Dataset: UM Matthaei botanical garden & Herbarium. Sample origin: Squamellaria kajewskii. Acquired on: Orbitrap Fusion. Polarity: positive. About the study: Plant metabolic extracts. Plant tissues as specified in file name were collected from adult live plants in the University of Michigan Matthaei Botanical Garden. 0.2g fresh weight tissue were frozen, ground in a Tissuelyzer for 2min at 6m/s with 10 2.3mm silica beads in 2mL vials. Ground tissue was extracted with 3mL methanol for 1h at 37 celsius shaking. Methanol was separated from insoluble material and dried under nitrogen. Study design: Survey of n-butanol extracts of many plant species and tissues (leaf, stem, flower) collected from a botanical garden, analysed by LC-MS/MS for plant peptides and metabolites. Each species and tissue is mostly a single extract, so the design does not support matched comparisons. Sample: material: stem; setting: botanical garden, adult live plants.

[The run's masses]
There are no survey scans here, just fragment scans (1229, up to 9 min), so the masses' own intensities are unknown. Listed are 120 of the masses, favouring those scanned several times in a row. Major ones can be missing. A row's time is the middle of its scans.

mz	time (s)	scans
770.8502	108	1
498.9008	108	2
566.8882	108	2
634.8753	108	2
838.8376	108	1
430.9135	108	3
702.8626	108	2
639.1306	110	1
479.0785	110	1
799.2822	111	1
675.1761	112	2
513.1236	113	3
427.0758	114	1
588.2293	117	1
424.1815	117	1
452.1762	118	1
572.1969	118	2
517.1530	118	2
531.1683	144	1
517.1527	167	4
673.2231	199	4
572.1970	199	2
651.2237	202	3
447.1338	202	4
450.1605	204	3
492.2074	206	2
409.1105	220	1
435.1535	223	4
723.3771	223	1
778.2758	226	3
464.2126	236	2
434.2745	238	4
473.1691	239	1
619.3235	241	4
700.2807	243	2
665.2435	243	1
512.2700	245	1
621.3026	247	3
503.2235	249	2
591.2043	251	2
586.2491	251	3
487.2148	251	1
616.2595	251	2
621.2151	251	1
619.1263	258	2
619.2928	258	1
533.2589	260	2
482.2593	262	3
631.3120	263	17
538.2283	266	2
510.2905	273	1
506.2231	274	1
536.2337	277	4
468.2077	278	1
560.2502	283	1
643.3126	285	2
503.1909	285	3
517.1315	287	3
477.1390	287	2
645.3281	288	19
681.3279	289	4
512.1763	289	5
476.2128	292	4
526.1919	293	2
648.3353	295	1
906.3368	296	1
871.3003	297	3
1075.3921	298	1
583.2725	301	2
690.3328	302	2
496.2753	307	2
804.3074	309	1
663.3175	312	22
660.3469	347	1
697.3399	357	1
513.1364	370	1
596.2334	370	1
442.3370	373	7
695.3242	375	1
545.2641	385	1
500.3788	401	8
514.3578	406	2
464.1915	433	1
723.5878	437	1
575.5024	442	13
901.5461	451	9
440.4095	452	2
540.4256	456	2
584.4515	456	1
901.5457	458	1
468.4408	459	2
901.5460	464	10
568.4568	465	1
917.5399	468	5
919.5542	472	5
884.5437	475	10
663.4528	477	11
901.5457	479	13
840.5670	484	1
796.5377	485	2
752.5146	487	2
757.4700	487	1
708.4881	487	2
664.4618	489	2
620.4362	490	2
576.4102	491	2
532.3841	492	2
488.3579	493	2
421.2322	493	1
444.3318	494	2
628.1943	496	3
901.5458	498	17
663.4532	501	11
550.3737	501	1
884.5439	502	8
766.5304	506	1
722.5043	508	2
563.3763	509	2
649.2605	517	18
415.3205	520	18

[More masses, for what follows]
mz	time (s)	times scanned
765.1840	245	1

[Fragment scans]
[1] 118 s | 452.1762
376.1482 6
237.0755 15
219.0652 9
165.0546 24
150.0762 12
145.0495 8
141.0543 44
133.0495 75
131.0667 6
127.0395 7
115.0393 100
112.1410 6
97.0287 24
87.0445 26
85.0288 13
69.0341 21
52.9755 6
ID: Tentatively COc1cc(OC2OC(COC3OCC(O)(CO)C3O)C(O)C(O)C2O)ccc1O or a related isomer (C18H26O12, [M+NH4]+). (p = 0.52).
Possible structures for C18H26O12 [M+NH4]+ (probability): 0.32 COc1cc(OC2OC(COC3OCC(O)(CO)C3O)C(O)C(O)C2O)ccc1O | 0.05 COc1cc(OC2OC(CO)C(O)C(O)C2OC2OCC(O)(CO)C2O)ccc1O | 0.63 not listed
Peaks: 237.0755: C12H13O5+ | 219.0652: C12H11O4+ | 165.0546: C9H9O3+ | 150.0762: C5H12NO4+ | 145.0495: C6H9O4+ | 141.0543: C7H9O3+ | 133.0495: C5H9O4+ | 127.0395: C6H7O3+ | 115.0393: C5H7O3+ | 97.0287: C5H5O2+ | 87.0445: C4H7O2+ | 85.0288: C4H5O2+ | 69.0341: C4H5O+

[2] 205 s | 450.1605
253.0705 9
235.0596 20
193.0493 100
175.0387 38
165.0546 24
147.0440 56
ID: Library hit: Asperulosidic acid; C18H24O12; [M+NH4]+; CC(=O)OCC1=CC(O)C2C(C(=O)O)=COC(OC3OC(CO)C(O)C(O)C3O)C12. Stereochemistry is not determined.
Peaks: 253.0705: C12H13O6+ | 235.0596: C12H11O5+ | 193.0493: C10H9O4+ | 175.0387: C10H7O3+ | 165.0546: C9H9O3+ | 147.0440: C9H7O2+

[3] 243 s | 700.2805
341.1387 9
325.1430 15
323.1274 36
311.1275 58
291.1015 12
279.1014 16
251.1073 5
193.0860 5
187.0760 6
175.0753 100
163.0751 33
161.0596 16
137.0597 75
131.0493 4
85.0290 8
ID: Tentatively COc1cc(C2Oc3c(OC)cc(C=CCOC4OC(CO)C(O)C(O)C4O)cc3C2CO)ccc1OC1OC(CO)C(O)C(O)C1O or a related isomer (C32H42O16, [M+NH4]+). (p = 0.53).
Peaks: 341.1387: C20H21O5+ | 325.1430: C20H21O4+ | 323.1274: C20H19O4+ | 311.1275: C19H19O4+ | 291.1015: C19H15O3+ | 279.1014: C18H15O3+ | 251.1073: C17H15O2+ | 193.0860: C11H13O3+ | 187.0760: C12H11O2+ | 175.0753: C11H11O2+ | 163.0751: C10H11O2+ | 161.0596: C10H9O2+ | 137.0597: C8H9O2+ | 131.0493: C9H7O+ | 85.0290: C4H5O2+

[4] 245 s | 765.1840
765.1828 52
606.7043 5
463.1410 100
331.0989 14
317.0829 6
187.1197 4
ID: [M+Na]+ of C32H38O20: quercetin 3-(2G-xylosylrutinoside), CC1OC(OCC2OC(Oc3c(-c4ccc(O)c(O)c4)oc4cc(O)cc(O)c4c3=O)C(OC3OCC(O)C(O)C3O)C(O)C2O)C(O)C(O)C1O, or an isomer much like it. (p = 0.95). Likely class: Flavonoids.
Possible structures for C32H38O20 [M+Na]+ (probability): 0.08 quercetin 3-(2G-xylosylrutinoside), CC1OC(OCC2OC(Oc3c(-c4ccc(O)c(O)c4)oc4cc(O)cc(O)c4c3=O)C(OC3OCC(O)C(O)C3O)C(O)C2O)C(O)C(O)C1O | 0.07 CC1OC(OCC2OC(Oc3c(-c4ccc(O)c(O)c4)oc4cc(O)cc(O)c4c3=O)C(OC3OCC(O)(CO)C3O)C(O)C2O)C(O)C(O)C1O | 0.04 Helicianeoide B, CC1OC(Oc2c(-c3ccc(O)c(O)c3)oc3cc(O)cc(O)c3c2=O)C(OC2OC(COC3OCC(O)C(O)C3O)C(O)C(O)C2O)C(O)C1O | 0.03 CC1OC(OCC2OC(Oc3c(-c4ccc(O)c(O)c4)oc4cc(O)cc(O)c4c3=O)C(O)C(OC3OCC(O)C(O)C3O)C2O)C(O)C(O)C1O | 0.78 not listed
Peaks: 765.1828: precursor | 331.0989: C12H20NaO9+ | 317.0829: C11H18NaO9+

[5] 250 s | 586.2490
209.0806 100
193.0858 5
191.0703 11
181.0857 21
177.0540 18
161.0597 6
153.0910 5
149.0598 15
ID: Tentatively Citrusin B, COc1cc(C(O)C(CO)Oc2c(OC)cc(C=CCO)cc2OC)ccc1OC1OC(CO)C(O)C(O)C1O or a related isomer (C27H36O13, [M+NH4]+). (p = 0.52).
Possible structures for C27H36O13 [M+NH4]+ (probability): 0.30 Citrusin B, COc1cc(C(O)C(CO)Oc2c(OC)cc(C=CCO)cc2OC)ccc1OC1OC(CO)C(O)C(O)C1O | 0.11 Guaiacylglycerol beta-sinapyl ether 7-O-glucoside, COc1cc(C(OC2OC(CO)C(O)C(O)C2O)C(CO)Oc2c(OC)cc(C=CCO)cc2OC)ccc1O | 0.03 COc1cc(C(O)C(CO)Oc2c(OC)cc(C=CCOC3OC(CO)C(O)C(O)C3O)cc2OC)ccc1O | 0.56 not listed
Peaks: 209.0806: C11H13O4+ | 193.0858: C11H13O3+ | 191.0703: C11H11O3+ | 181.0857: C10H13O3+ | 177.0540: C10H9O3+ | 161.0597: C10H9O2+ | 153.0910: C9H13O2+ | 149.0598: C9H9O2+

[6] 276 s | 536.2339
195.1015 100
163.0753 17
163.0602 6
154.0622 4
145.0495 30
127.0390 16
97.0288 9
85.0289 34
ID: Tentatively C=CCc1cc(OC)c(OC2OC(COC3OC(CO)C(O)C(O)C3O)C(O)C(O)C2O)c(OC)c1 or a related isomer (C23H34O13, [M+NH4]+). (p = 0.52).
Possible structures for C23H34O13 [M+NH4]+ (probability): 0.23 C=CCc1cc(OC)c(OC2OC(COC3OC(CO)C(O)C(O)C3O)C(O)C(O)C2O)c(OC)c1 | 0.77 not listed
Peaks: 195.1015: C11H15O3+ | 163.0753: C10H11O2+ | 163.0602: C6H11O5+ | 145.0495: C6H9O4+ | 127.0390: C6H7O3+ | 97.0288: C5H5O2+ | 85.0289: C4H5O2+

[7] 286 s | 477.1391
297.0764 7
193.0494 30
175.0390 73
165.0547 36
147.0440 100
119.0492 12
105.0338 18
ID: Tentatively O=C1OC2C=C(COC(=O)c3ccccc3)C3C(OC4OC(CO)C(O)C(O)C4O)OC=C1C23 or a related isomer (C23H24O11, [M+H]+). (p = 0.51).
Possible structures (probability): 0.35 O=C1OC2C=C(COC(=O)c3ccccc3)C3C(OC4OC(CO)C(O)C(O)C4O)OC=C1C23 as [M+H]+ | 0.08 O=C(O)C1=COC(OC2OC(CO)C(O)C(O)C2O)C2C(COC(=O)c3ccccc3)=CC(O)C12 as [M+H-H2O]+ | 0.06 O=C(O)C1=COC(OC2OC(CO)C(O)C(O)C2O)C2C(COC(=O)c3ccccc3)=CCC12O as [M+H-H2O]+ | 0.51 not listed
Peaks: 297.0764: C17H13O5+ | 193.0494: C10H9O4+ | 175.0390: C10H7O3+ | 165.0547: C9H9O3+ | 147.0440: C9H7O2+ | 119.0492: C8H7O+ | 105.0338: C7H5O+

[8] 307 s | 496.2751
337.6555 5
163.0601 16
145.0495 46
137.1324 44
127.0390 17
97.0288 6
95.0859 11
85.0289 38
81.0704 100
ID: Tentatively Jasminoside N, CC(C)=CCCC(C)=CCOC1OC(COC2OC(CO)C(O)C(O)C2O)C(O)C(O)C1O or a related isomer (C22H38O11, [M+NH4]+). (p = 0.51).
Possible structures for C22H38O11 [M+NH4]+ (probability): 0.12 Jasminoside N, CC(C)=CCCC(C)=CCOC1OC(COC2OC(CO)C(O)C(O)C2O)C(O)C(O)C1O | 0.09 C=CC(C)(CCC=C(C)C)OC1OC(CO)C(OC2OC(CO)C(O)C(O)C2O)C(O)C1O | 0.06 CC(C)=CCCC(C)=CCOC1OC(CO)C(OC2OC(CO)C(O)C(O)C2O)C(O)C1O | 0.03 C=CC(C)(CCC=C(C)C)OC1OC(COC2OC(CO)C(O)C(O)C2O)C(O)C(O)C1O (in silico) | 0.70 not listed
Peaks: 163.0601: C6H11O5+ | 145.0495: C6H9O4+ | 137.1324: C10H17+ | 127.0390: C6H7O3+ | 97.0288: C5H5O2+ | 95.0859: C7H11+ | 85.0289: C4H5O2+ | 81.0704: C6H9+

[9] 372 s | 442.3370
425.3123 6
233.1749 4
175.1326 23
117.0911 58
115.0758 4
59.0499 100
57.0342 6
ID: [M+NH4]+ of C21H44O8, probably PPG (7), CC(O)COC(C)COC(C)COC(C)COC(C)COC(C)COC(C)CO. (p = 0.86).
Possible structures for C21H44O8 [M+NH4]+ (probability): 0.86 PPG (7), CC(O)COC(C)COC(C)COC(C)COC(C)COC(C)COC(C)CO | 0.03 CC(O)COCC(C)OCC(C)OCC(C)OCC(C)OCC(C)OCC(C)O | 0.11 not listed
Peaks: 425.3123: C21H45O8+ (NH3 lost) | 233.1749: C12H25O4+ | 175.1326: C9H19O3+ | 117.0911: C6H13O2+ | 115.0758: C6H11O2+ | 59.0499: C3H7O+ | 57.0342: C3H5O+

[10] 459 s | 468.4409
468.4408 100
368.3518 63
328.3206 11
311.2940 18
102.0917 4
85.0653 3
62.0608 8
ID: [M+H]+ of C29H57NO3; probably CCCCCCCCCCCCCCCCCC(=O)OCCN1C(C)(C)CC(O)CC1(C)C or a near isomer. (p = 0.72).
Peaks: 468.4408: precursor | 368.3518: C23H46NO2+ | 328.3206: C20H42NO2+ | 311.2940: C20H39O2+ | 102.0917: C5H12NO+ | 85.0653: C5H9O+ | 62.0608: C2H8NO+

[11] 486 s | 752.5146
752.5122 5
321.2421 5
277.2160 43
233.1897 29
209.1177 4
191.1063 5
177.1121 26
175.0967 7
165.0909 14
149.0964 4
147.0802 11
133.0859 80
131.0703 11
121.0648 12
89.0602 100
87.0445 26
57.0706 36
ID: [M+NH4]+ of C38H70O13, probably CC(C)(C)CC(C)(C)c1ccc(OCCOCCOCCOCCOCCOCCOCCOCCOCCOCCOCCOCCO)cc1. (p = 0.74).
Possible structures for C38H70O13 [M+NH4]+ (probability): 0.74 CC(C)(C)CC(C)(C)c1ccc(OCCOCCOCCOCCOCCOCCOCCOCCOCCOCCOCCOCCO)cc1 | 0.04 CCCCCCCCc1ccc(OCCOCCOCCOCCOCCOCCOCCOCCOCCOCCOCCOCCO)cc1 | 0.22 not listed
Peaks: 752.5122: precursor | 321.2421: C20H33O3+ | 277.2160: C18H29O2+ | 233.1897: C16H25O+ | 209.1177: C12H17O3+ | 191.1063: C12H15O2+ | 177.1121: C8H17O4+ | 175.0967: C8H15O4+ | 165.0909: C10H13O2+ | 149.0964: C10H13O+ | 147.0802: C10H11O+ | 133.0859: C6H13O3+ | 131.0703: C6H11O3+ | 121.0648: C8H9O+ | 89.0602: C4H9O2+ | 87.0445: C4H7O2+ | 57.0706: C4H9+

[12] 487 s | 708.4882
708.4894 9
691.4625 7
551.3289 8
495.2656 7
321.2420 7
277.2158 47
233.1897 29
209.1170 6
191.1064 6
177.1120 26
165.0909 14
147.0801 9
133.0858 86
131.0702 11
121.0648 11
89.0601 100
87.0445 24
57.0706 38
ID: Tentatively Octoxynol-11, CC(C)(C)CC(C)(C)c1ccc(OCCOCCOCCOCCOCCOCCOCCOCCOCCOCCOCCO)cc1 (C36H66O12, [M+NH4]+). (p = 0.64).
Possible structures for C36H66O12 [M+NH4]+ (probability): 0.64 Octoxynol-11, CC(C)(C)CC(C)(C)c1ccc(OCCOCCOCCOCCOCCOCCOCCOCCOCCOCCOCCO)cc1 | 0.03 CCCCCCCCc1ccc(OCCOCCOCCOCCOCCOCCOCCOCCOCCOCCOCCO)cc1 | 0.33 not listed
Peaks: 708.4894: precursor | 691.4625: C36H67O12+ (NH3 lost) | 321.2420: C20H33O3+ | 277.2158: C18H29O2+ | 233.1897: C16H25O+ | 209.1170: C12H17O3+ | 191.1064: C12H15O2+ | 177.1120: C8H17O4+ | 165.0909: C10H13O2+ | 147.0801: C10H11O+ | 133.0858: C6H13O3+ | 131.0702: C6H11O3+ | 121.0648: C8H9O+ | 89.0601: C4H9O2+ | 87.0445: C4H7O2+ | 57.0706: C4H9+

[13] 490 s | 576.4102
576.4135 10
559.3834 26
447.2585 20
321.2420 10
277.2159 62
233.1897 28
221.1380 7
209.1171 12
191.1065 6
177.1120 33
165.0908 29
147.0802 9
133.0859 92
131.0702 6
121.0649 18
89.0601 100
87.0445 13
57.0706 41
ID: Tentatively Anapoe-X-114, CC(C)(C)CC(C)(C)c1ccc(OCCOCCOCCOCCOCCOCCOCCOCCO)cc1 (C30H54O9, [M+NH4]+). (p = 0.54).
Possible structures for C30H54O9 [M+NH4]+ (probability): 0.54 Anapoe-X-114, CC(C)(C)CC(C)(C)c1ccc(OCCOCCOCCOCCOCCOCCOCCOCCO)cc1 | 0.11 CCCCCCCCc1ccc(OCCOCCOCCOCCOCCOCCOCCOCCO)cc1 | 0.35 not listed
Peaks: 576.4135: precursor | 559.3834: C30H55O9+ (NH3 lost) | 447.2585: C22H39O9+ | 277.2159: C18H29O2+ | 233.1897: C16H25O+ | 221.1380: C10H21O5+ | 209.1171: C12H17O3+ | 191.1065: C12H15O2+ | 177.1120: C8H17O4+ | 165.0908: C10H13O2+ | 147.0802: C10H11O+ | 133.0859: C6H13O3+ | 131.0702: C6H11O3+ | 121.0649: C8H9O+ | 89.0601: C4H9O2+ | 87.0445: C4H7O2+ | 57.0706: C4H9+

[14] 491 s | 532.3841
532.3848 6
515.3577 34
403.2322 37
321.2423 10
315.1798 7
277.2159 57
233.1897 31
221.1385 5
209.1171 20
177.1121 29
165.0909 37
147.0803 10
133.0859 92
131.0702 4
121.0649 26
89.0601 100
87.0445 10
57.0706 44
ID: [M+NH4]+ of C28H50O8, probably CC(C)(C)CC(C)(C)c1ccc(OCCOCCOCCOCCOCCOCCOCCO)cc1. (p = 0.79).
Possible structures for C28H50O8 [M+NH4]+ (probability): 0.79 CC(C)(C)CC(C)(C)c1ccc(OCCOCCOCCOCCOCCOCCOCCO)cc1 | 0.21 not listed
Peaks: 532.3848: precursor | 515.3577: C28H51O8+ (NH3 lost) | 403.2322: C20H35O8+ | 315.1798: C16H27O6+ | 277.2159: C18H29O2+ | 233.1897: C16H25O+ | 209.1171: C12H17O3+ | 165.0909: C10H13O2+ | 147.0803: C10H11O+ | 131.0702: C6H11O3+ | 121.0649: C8H9O+ | 87.0445: C4H7O2+ | 57.0706: C4H9+

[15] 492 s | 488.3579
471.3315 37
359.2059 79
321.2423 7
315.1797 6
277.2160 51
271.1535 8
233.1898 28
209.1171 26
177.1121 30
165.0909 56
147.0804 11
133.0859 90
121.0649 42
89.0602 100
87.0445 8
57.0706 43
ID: [M+NH4]+ of C26H46O7, probably CC(C)(C)CC(C)(C)c1ccc(OCCOCCOCCOCCOCCOCCO)cc1. (p = 0.78). Likely class: Benzene and substituted derivatives.
Possible structures for C26H46O7 [M+NH4]+ (probability): 0.78 CC(C)(C)CC(C)(C)c1ccc(OCCOCCOCCOCCOCCOCCO)cc1 | 0.22 not listed
Peaks: 471.3315: C26H47O7+ (NH3 lost) | 359.2059: C18H31O7+ | 315.1797: C16H27O6+ | 271.1535: C14H23O5+ | 233.1898: C16H25O+ | 209.1171: C12H17O3+ | 165.0909: C10H13O2+ | 147.0804: C10H11O+ | 121.0649: C8H9O+ | 87.0445: C4H7O2+ | 57.0706: C4H9+

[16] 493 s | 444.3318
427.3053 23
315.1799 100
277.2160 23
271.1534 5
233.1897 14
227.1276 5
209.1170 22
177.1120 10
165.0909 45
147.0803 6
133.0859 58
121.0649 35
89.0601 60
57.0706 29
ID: [M+NH4]+ of C24H42O6, probably CC(C)(C)CC(C)(C)c1ccc(OCCOCCOCCOCCOCCO)cc1. (p = 0.77). Likely class: Benzene and substituted derivatives.
Possible structures for C24H42O6 [M+NH4]+ (probability): 0.77 CC(C)(C)CC(C)(C)c1ccc(OCCOCCOCCOCCOCCO)cc1 | 0.23 not listed
Peaks: 427.3053: C24H43O6+ (NH3 lost) | 315.1799: C16H27O6+ | 271.1534: C14H23O5+ | 233.1897: C16H25O+ | 227.1276: C12H19O4+ | 209.1170: C12H17O3+ | 165.0909: C10H13O2+ | 147.0803: C10H11O+ | 121.0649: C8H9O+ | 57.0706: C4H9+

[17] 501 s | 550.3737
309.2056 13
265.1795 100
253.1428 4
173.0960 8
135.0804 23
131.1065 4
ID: Tentatively CCCCOCCOCC(O)COc1ccc(C(C)(C)c2ccc(OCC(O)COCCCC)cc2)cc1 (C31H48O7, [M+NH4]+). (p = 0.65). Likely class: Benzene and substituted derivatives.
Possible structures for C31H48O7 [M+NH4]+ (probability): 0.65 CCCCOCCOCC(O)COc1ccc(C(C)(C)c2ccc(OCC(O)COCCCC)cc2)cc1 | 0.03 CC(C)COCCOCC(O)COc1ccc(C(C)(C)c2ccc(OCC(O)COCC(C)C)cc2)cc1 (in silico) | 0.32 not listed
Peaks: 309.2056: C18H29O4+ | 265.1795: C16H25O3+ | 253.1428: C14H21O4+ | 173.0960: C12H13O+ | 135.0804: C9H11O+ | 131.1065: C7H15O2+

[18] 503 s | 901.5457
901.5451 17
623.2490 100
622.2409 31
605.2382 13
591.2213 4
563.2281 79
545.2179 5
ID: Tentatively C=CC1=C(C)C2=NC1=CC1=NC(=C(CC)C1=CO)C=c1[nH]c3c(c1C)C(=O)C(O)(C(=O)OC)C=3C1=NC(=C2)C(C)C1CCC(=O)OCC=C(C)CCCC(C)CCCC(C)CCCC(C)C or a related isomer (C55H72N4O7, [M+H]+). (p = 0.51).
Peaks: 901.5451: precursor | 623.2490: C35H35N4O7+ | 622.2409: C35H34N4O7+• | 605.2382: C35H33N4O6+ | 591.2213: C34H31N4O6+ | 563.2281: C33H31N4O5+ | 545.2179: C33H29N4O4+

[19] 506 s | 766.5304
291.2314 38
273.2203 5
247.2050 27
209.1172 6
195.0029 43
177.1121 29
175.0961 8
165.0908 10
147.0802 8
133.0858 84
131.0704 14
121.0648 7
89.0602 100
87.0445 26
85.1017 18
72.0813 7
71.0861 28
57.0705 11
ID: Tentatively CCCCCCCCCc1ccc(OCCOCCOCCOCCOCCOCCOCCOCCOCCOCCOCCOCCO)cc1 or a related isomer (C39H72O13, [M+NH4]+). (p = 0.52).
Possible structures for C39H72O13 [M+NH4]+ (probability): 0.33 CCCCCCCCCc1ccc(OCCOCCOCCOCCOCCOCCOCCOCCOCCOCCOCCOCCO)cc1 | 0.04 CCCCCCC(C)(C)c1ccc(OCCOCCOCCOCCOCCOCCOCCOCCOCCOCCOCCOCCO)cc1 | 0.63 not listed
Peaks: 291.2314: C19H31O2+ | 273.2203: C19H29O+ | 247.2050: C17H27O+ | 209.1172: C12H17O3+ | 177.1121: C8H17O4+ | 175.0961: C8H15O4+ | 165.0908: C10H13O2+ | 147.0802: C10H11O+ | 133.0858: C6H13O3+ | 131.0704: C6H11O3+ | 121.0648: C8H9O+ | 89.0602: C4H9O2+ | 87.0445: C4H7O2+ | 85.1017: C6H13+ | 71.0861: C5H11+ | 57.0705: C4H9+

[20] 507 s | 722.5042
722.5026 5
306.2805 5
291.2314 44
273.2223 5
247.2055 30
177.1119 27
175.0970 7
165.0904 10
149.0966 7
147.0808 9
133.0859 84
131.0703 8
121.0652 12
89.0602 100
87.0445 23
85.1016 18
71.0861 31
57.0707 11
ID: Tentatively CCCCCCCCCc1ccc(OCCOCCOCCOCCOCCOCCOCCOCCOCCOCCOCCO)cc1 or a related isomer (C37H68O12, [M+NH4]+). (p = 0.53).
Possible structures for C37H68O12 [M+NH4]+ (probability): 0.37 CCCCCCCCCc1ccc(OCCOCCOCCOCCOCCOCCOCCOCCOCCOCCOCCO)cc1 | 0.11 CCCCCCC(C)(C)c1ccc(OCCOCCOCCOCCOCCOCCOCCOCCOCCOCCOCCO)cc1 | 0.06 CCC(C)CCC(CC)c1ccc(OCCOCCOCCOCCOCCOCCOCCOCCOCCOCCOCCO)cc1 | 0.46 not listed
Peaks: 722.5026: precursor | 306.2805: C20H36NO+ | 291.2314: C19H31O2+ | 273.2223: C19H29O+ | 247.2055: C17H27O+ | 177.1119: C8H17O4+ | 175.0970: C8H15O4+ | 165.0904: C10H13O2+ | 149.0966: C10H13O+ | 147.0808: C10H11O+ | 133.0859: C6H13O3+ | 131.0703: C6H11O3+ | 121.0652: C8H9O+ | 89.0602: C4H9O2+ | 87.0445: C4H7O2+ | 85.1016: C6H13+ | 71.0861: C5H11+ | 57.0707: C4H9+

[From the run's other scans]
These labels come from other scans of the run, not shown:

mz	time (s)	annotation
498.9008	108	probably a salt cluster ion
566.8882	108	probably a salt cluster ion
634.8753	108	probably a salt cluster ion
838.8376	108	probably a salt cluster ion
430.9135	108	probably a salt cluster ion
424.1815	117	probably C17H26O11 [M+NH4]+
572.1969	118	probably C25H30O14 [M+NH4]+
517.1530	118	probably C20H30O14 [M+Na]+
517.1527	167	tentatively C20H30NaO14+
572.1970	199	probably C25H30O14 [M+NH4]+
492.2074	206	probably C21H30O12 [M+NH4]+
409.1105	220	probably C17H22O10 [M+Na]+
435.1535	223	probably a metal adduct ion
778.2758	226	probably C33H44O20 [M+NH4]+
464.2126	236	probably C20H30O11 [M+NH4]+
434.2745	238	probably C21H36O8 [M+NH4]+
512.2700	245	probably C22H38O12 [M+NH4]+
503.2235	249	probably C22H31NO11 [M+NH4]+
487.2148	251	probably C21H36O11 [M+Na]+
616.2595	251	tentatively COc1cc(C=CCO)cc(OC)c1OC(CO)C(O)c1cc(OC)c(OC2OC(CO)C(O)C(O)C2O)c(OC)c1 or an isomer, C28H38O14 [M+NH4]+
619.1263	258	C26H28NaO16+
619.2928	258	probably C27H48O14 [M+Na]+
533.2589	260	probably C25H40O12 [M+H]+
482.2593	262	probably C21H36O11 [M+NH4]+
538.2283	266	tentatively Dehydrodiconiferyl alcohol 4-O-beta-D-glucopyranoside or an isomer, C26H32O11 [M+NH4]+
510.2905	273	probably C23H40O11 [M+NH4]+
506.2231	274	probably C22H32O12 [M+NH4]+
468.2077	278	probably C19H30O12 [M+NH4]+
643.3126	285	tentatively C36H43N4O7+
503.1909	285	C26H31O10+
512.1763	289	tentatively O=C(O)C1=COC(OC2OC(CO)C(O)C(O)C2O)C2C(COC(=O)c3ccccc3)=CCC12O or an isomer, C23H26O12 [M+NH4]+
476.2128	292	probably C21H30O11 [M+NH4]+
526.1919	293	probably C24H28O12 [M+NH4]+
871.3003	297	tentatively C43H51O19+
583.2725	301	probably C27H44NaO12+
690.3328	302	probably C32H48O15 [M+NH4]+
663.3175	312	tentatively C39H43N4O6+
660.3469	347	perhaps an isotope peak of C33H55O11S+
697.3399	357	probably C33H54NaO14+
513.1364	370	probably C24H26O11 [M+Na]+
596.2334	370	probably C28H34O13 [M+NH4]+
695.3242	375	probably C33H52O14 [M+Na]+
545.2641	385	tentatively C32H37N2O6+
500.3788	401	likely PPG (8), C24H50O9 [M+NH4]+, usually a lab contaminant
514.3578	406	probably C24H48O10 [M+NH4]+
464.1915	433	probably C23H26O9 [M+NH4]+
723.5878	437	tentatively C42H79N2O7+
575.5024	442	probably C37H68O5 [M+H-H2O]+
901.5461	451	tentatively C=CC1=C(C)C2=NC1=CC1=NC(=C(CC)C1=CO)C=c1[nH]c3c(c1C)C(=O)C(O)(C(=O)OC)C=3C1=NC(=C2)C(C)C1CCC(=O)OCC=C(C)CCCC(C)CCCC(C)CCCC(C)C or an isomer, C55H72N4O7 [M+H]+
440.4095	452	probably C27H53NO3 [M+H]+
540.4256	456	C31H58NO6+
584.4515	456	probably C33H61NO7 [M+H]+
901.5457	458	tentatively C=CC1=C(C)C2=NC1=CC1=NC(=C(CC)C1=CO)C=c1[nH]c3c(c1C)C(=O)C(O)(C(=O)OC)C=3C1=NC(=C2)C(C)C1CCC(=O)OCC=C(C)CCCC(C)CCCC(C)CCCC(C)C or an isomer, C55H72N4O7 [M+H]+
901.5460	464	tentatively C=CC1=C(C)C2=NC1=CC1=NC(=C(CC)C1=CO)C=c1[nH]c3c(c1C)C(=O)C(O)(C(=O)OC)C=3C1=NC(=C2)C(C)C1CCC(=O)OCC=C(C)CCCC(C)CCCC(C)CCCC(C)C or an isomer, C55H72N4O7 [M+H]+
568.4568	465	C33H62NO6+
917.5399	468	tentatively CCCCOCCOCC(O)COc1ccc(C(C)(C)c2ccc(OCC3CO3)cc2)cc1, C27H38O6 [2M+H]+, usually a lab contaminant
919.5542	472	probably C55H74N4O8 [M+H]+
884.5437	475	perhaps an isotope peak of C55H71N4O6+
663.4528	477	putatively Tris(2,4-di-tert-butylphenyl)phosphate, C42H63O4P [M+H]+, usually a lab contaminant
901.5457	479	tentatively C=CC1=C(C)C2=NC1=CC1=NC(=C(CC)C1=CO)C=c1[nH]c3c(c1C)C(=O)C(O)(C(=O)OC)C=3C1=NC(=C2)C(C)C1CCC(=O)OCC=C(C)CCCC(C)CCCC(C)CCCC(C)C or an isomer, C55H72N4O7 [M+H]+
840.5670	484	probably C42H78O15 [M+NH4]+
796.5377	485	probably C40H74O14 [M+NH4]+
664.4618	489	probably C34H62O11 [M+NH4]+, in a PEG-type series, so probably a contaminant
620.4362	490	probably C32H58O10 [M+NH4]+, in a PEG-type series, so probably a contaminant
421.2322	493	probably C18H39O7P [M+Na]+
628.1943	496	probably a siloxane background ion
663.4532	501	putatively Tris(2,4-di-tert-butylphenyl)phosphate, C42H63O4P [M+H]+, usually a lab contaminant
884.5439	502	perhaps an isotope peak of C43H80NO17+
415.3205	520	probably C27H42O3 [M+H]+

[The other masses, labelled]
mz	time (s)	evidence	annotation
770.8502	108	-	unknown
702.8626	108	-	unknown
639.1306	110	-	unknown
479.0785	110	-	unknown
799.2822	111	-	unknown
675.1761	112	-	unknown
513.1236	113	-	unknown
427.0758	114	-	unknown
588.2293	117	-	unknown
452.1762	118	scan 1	tentatively COc1cc(OC2OC(COC3OCC(O)(CO)C3O)C(O)C(O)C2O)ccc1O or an isomer, C18H26O12 [M+NH4]+
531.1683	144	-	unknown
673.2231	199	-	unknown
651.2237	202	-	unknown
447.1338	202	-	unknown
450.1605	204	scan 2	putatively Asperulosidic acid or an isomer, C18H24O12 [M+NH4]+
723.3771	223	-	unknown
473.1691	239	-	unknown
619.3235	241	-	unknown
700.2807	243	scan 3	tentatively COc1cc(C2Oc3c(OC)cc(C=CCOC4OC(CO)C(O)C(O)C4O)cc3C2CO)ccc1OC1OC(CO)C(O)C(O)C1O or an isomer, C32H42O16 [M+NH4]+
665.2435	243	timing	probably [M+H-H2O]+ of the molecule that gives 700.2807 (C32H42O16)
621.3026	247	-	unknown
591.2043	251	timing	probably [M+Na]+ of the molecule that gives 586.2491 (tentatively Citrusin B or an isomer)
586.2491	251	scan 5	tentatively Citrusin B or an isomer, C27H36O13 [M+NH4]+
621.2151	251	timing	probably [M+Na]+ of the molecule that gives 616.2595 (C28H38O14)
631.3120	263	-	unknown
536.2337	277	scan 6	tentatively C=CCc1cc(OC)c(OC2OC(COC3OC(CO)C(O)C(O)C3O)C(O)C(O)C2O)c(OC)c1 or an isomer, C23H34O13 [M+NH4]+
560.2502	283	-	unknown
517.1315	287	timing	probably [M+Na]+ of the molecule that gives 512.1763 (C23H26O12)
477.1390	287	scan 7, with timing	tentatively O=C1OC2C=C(COC(=O)c3ccccc3)C3C(OC4OC(CO)C(O)C(O)C4O)OC=C1C23 or an isomer, C23H24O11 [M+H]+, though it may just be [M+H-H2O]+ of the molecule that gives 512.1763 (C23H26O12)
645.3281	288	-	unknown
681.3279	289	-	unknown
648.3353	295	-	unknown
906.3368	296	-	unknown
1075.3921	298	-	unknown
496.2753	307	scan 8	tentatively Jasminoside N or an isomer, C22H38O11 [M+NH4]+
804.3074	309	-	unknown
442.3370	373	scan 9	likely PPG (7), C21H44O8 [M+NH4]+, usually a lab contaminant
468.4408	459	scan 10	likely CCCCCCCCCCCCCCCCCC(=O)OCCN1C(C)(C)CC(O)CC1(C)C or an isomer, C29H57NO3 [M+H]+, usually a lab contaminant
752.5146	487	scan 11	likely CC(C)(C)CC(C)(C)c1ccc(OCCOCCOCCOCCOCCOCCOCCOCCOCCOCCOCCOCCO)cc1, C38H70O13 [M+NH4]+, usually a lab contaminant
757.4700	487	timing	probably [M+Na]+ of the molecule that gives 752.5146 (C38H70O13), usually a lab contaminant
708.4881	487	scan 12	tentatively Octoxynol-11, C36H66O12 [M+NH4]+, usually a lab contaminant
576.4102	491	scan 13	tentatively Anapoe-X-114, C30H54O9 [M+NH4]+, usually a lab contaminant
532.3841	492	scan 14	likely CC(C)(C)CC(C)(C)c1ccc(OCCOCCOCCOCCOCCOCCOCCO)cc1, C28H50O8 [M+NH4]+, usually a lab contaminant
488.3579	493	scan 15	likely CC(C)(C)CC(C)(C)c1ccc(OCCOCCOCCOCCOCCOCCO)cc1, C26H46O7 [M+NH4]+, usually a lab contaminant
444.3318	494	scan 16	likely CC(C)(C)CC(C)(C)c1ccc(OCCOCCOCCOCCOCCO)cc1, C24H42O6 [M+NH4]+, usually a lab contaminant
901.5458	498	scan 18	tentatively C=CC1=C(C)C2=NC1=CC1=NC(=C(CC)C1=CO)C=c1[nH]c3c(c1C)C(=O)C(O)(C(=O)OC)C=3C1=NC(=C2)C(C)C1CCC(=O)OCC=C(C)CCCC(C)CCCC(C)CCCC(C)C or an isomer, C55H72N4O7 [M+H]+
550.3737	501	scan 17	tentatively CCCCOCCOCC(O)COc1ccc(C(C)(C)c2ccc(OCC(O)COCCCC)cc2)cc1, C31H48O7 [M+NH4]+, usually a lab contaminant
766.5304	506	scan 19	tentatively CCCCCCCCCc1ccc(OCCOCCOCCOCCOCCOCCOCCOCCOCCOCCOCCOCCO)cc1 or an isomer, C39H72O13 [M+NH4]+, usually a lab contaminant
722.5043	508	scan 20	tentatively CCCCCCCCCc1ccc(OCCOCCOCCOCCOCCOCCOCCOCCOCCOCCOCCO)cc1 or an isomer, C37H68O12 [M+NH4]+, usually a lab contaminant
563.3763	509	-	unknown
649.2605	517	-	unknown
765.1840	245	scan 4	quercetin 3-(2G-xylosylrutinoside) or an isomer, C32H38O20 [M+Na]+

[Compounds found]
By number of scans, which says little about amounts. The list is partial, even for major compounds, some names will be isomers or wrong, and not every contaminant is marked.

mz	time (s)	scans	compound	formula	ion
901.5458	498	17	tentatively C=CC1=C(C)C2=NC1=CC1=NC(=C(CC)C1=CO)C=c1[nH]c3c(c1C)C(=O)C(O)(C(=O)OC)C=3C1=NC(=C2)C(C)C1CCC(=O)OCC=C(C)CCCC(C)CCCC(C)CCCC(C)C or an isomer	C55H72N4O7	[M+H]+
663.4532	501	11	putatively Tris(2,4-di-tert-butylphenyl)phosphate, usually a lab contaminant	C42H63O4P	[M+H]+
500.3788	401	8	likely PPG (8), usually a lab contaminant	C24H50O9	[M+NH4]+
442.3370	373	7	likely PPG (7), usually a lab contaminant	C21H44O8	[M+NH4]+
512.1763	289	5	tentatively O=C(O)C1=COC(OC2OC(CO)C(O)C(O)C2O)C2C(COC(=O)c3ccccc3)=CCC12O or an isomer	C23H26O12	[M+NH4]+
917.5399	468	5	tentatively CCCCOCCOCC(O)COc1ccc(C(C)(C)c2ccc(OCC3CO3)cc2)cc1, usually a lab contaminant	C27H38O6	[2M+H]+
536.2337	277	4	tentatively C=CCc1cc(OC)c(OC2OC(COC3OC(CO)C(O)C(O)C3O)C(O)C(O)C2O)c(OC)c1 or an isomer	C23H34O13	[M+NH4]+
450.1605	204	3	putatively Asperulosidic acid or an isomer	C18H24O12	[M+NH4]+
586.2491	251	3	tentatively Citrusin B or an isomer	C27H36O13	[M+NH4]+
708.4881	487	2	tentatively Octoxynol-11, usually a lab contaminant	C36H66O12	[M+NH4]+
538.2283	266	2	tentatively Dehydrodiconiferyl alcohol 4-O-beta-D-glucopyranoside or an isomer	C26H32O11	[M+NH4]+
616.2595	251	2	tentatively COc1cc(C=CCO)cc(OC)c1OC(CO)C(O)c1cc(OC)c(OC2OC(CO)C(O)C(O)C2O)c(OC)c1 or an isomer	C28H38O14	[M+NH4]+
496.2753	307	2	tentatively Jasminoside N or an isomer	C22H38O11	[M+NH4]+
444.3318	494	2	likely CC(C)(C)CC(C)(C)c1ccc(OCCOCCOCCOCCOCCO)cc1, usually a lab contaminant	C24H42O6	[M+NH4]+
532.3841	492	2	likely CC(C)(C)CC(C)(C)c1ccc(OCCOCCOCCOCCOCCOCCOCCO)cc1, usually a lab contaminant	C28H50O8	[M+NH4]+
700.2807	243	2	tentatively COc1cc(C2Oc3c(OC)cc(C=CCOC4OC(CO)C(O)C(O)C4O)cc3C2CO)ccc1OC1OC(CO)C(O)C(O)C1O or an isomer	C32H42O16	[M+NH4]+
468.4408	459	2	likely CCCCCCCCCCCCCCCCCC(=O)OCCN1C(C)(C)CC(O)CC1(C)C or an isomer, usually a lab contaminant	C29H57NO3	[M+H]+
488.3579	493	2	likely CC(C)(C)CC(C)(C)c1ccc(OCCOCCOCCOCCOCCOCCO)cc1, usually a lab contaminant	C26H46O7	[M+NH4]+
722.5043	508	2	tentatively CCCCCCCCCc1ccc(OCCOCCOCCOCCOCCOCCOCCOCCOCCOCCOCCO)cc1 or an isomer, usually a lab contaminant	C37H68O12	[M+NH4]+
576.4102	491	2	tentatively Anapoe-X-114, usually a lab contaminant	C30H54O9	[M+NH4]+
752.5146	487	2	likely CC(C)(C)CC(C)(C)c1ccc(OCCOCCOCCOCCOCCOCCOCCOCCOCCOCCOCCOCCO)cc1, usually a lab contaminant	C38H70O13	[M+NH4]+
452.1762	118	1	tentatively COc1cc(OC2OC(COC3OCC(O)(CO)C3O)C(O)C(O)C2O)ccc1O or an isomer	C18H26O12	[M+NH4]+
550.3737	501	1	tentatively CCCCOCCOCC(O)COc1ccc(C(C)(C)c2ccc(OCC(O)COCCCC)cc2)cc1, usually a lab contaminant	C31H48O7	[M+NH4]+
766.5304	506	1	tentatively CCCCCCCCCc1ccc(OCCOCCOCCOCCOCCOCCOCCOCCOCCOCCOCCOCCO)cc1 or an isomer, usually a lab contaminant	C39H72O13	[M+NH4]+
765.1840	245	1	quercetin 3-(2G-xylosylrutinoside) or an isomer	C32H38O20	[M+Na]+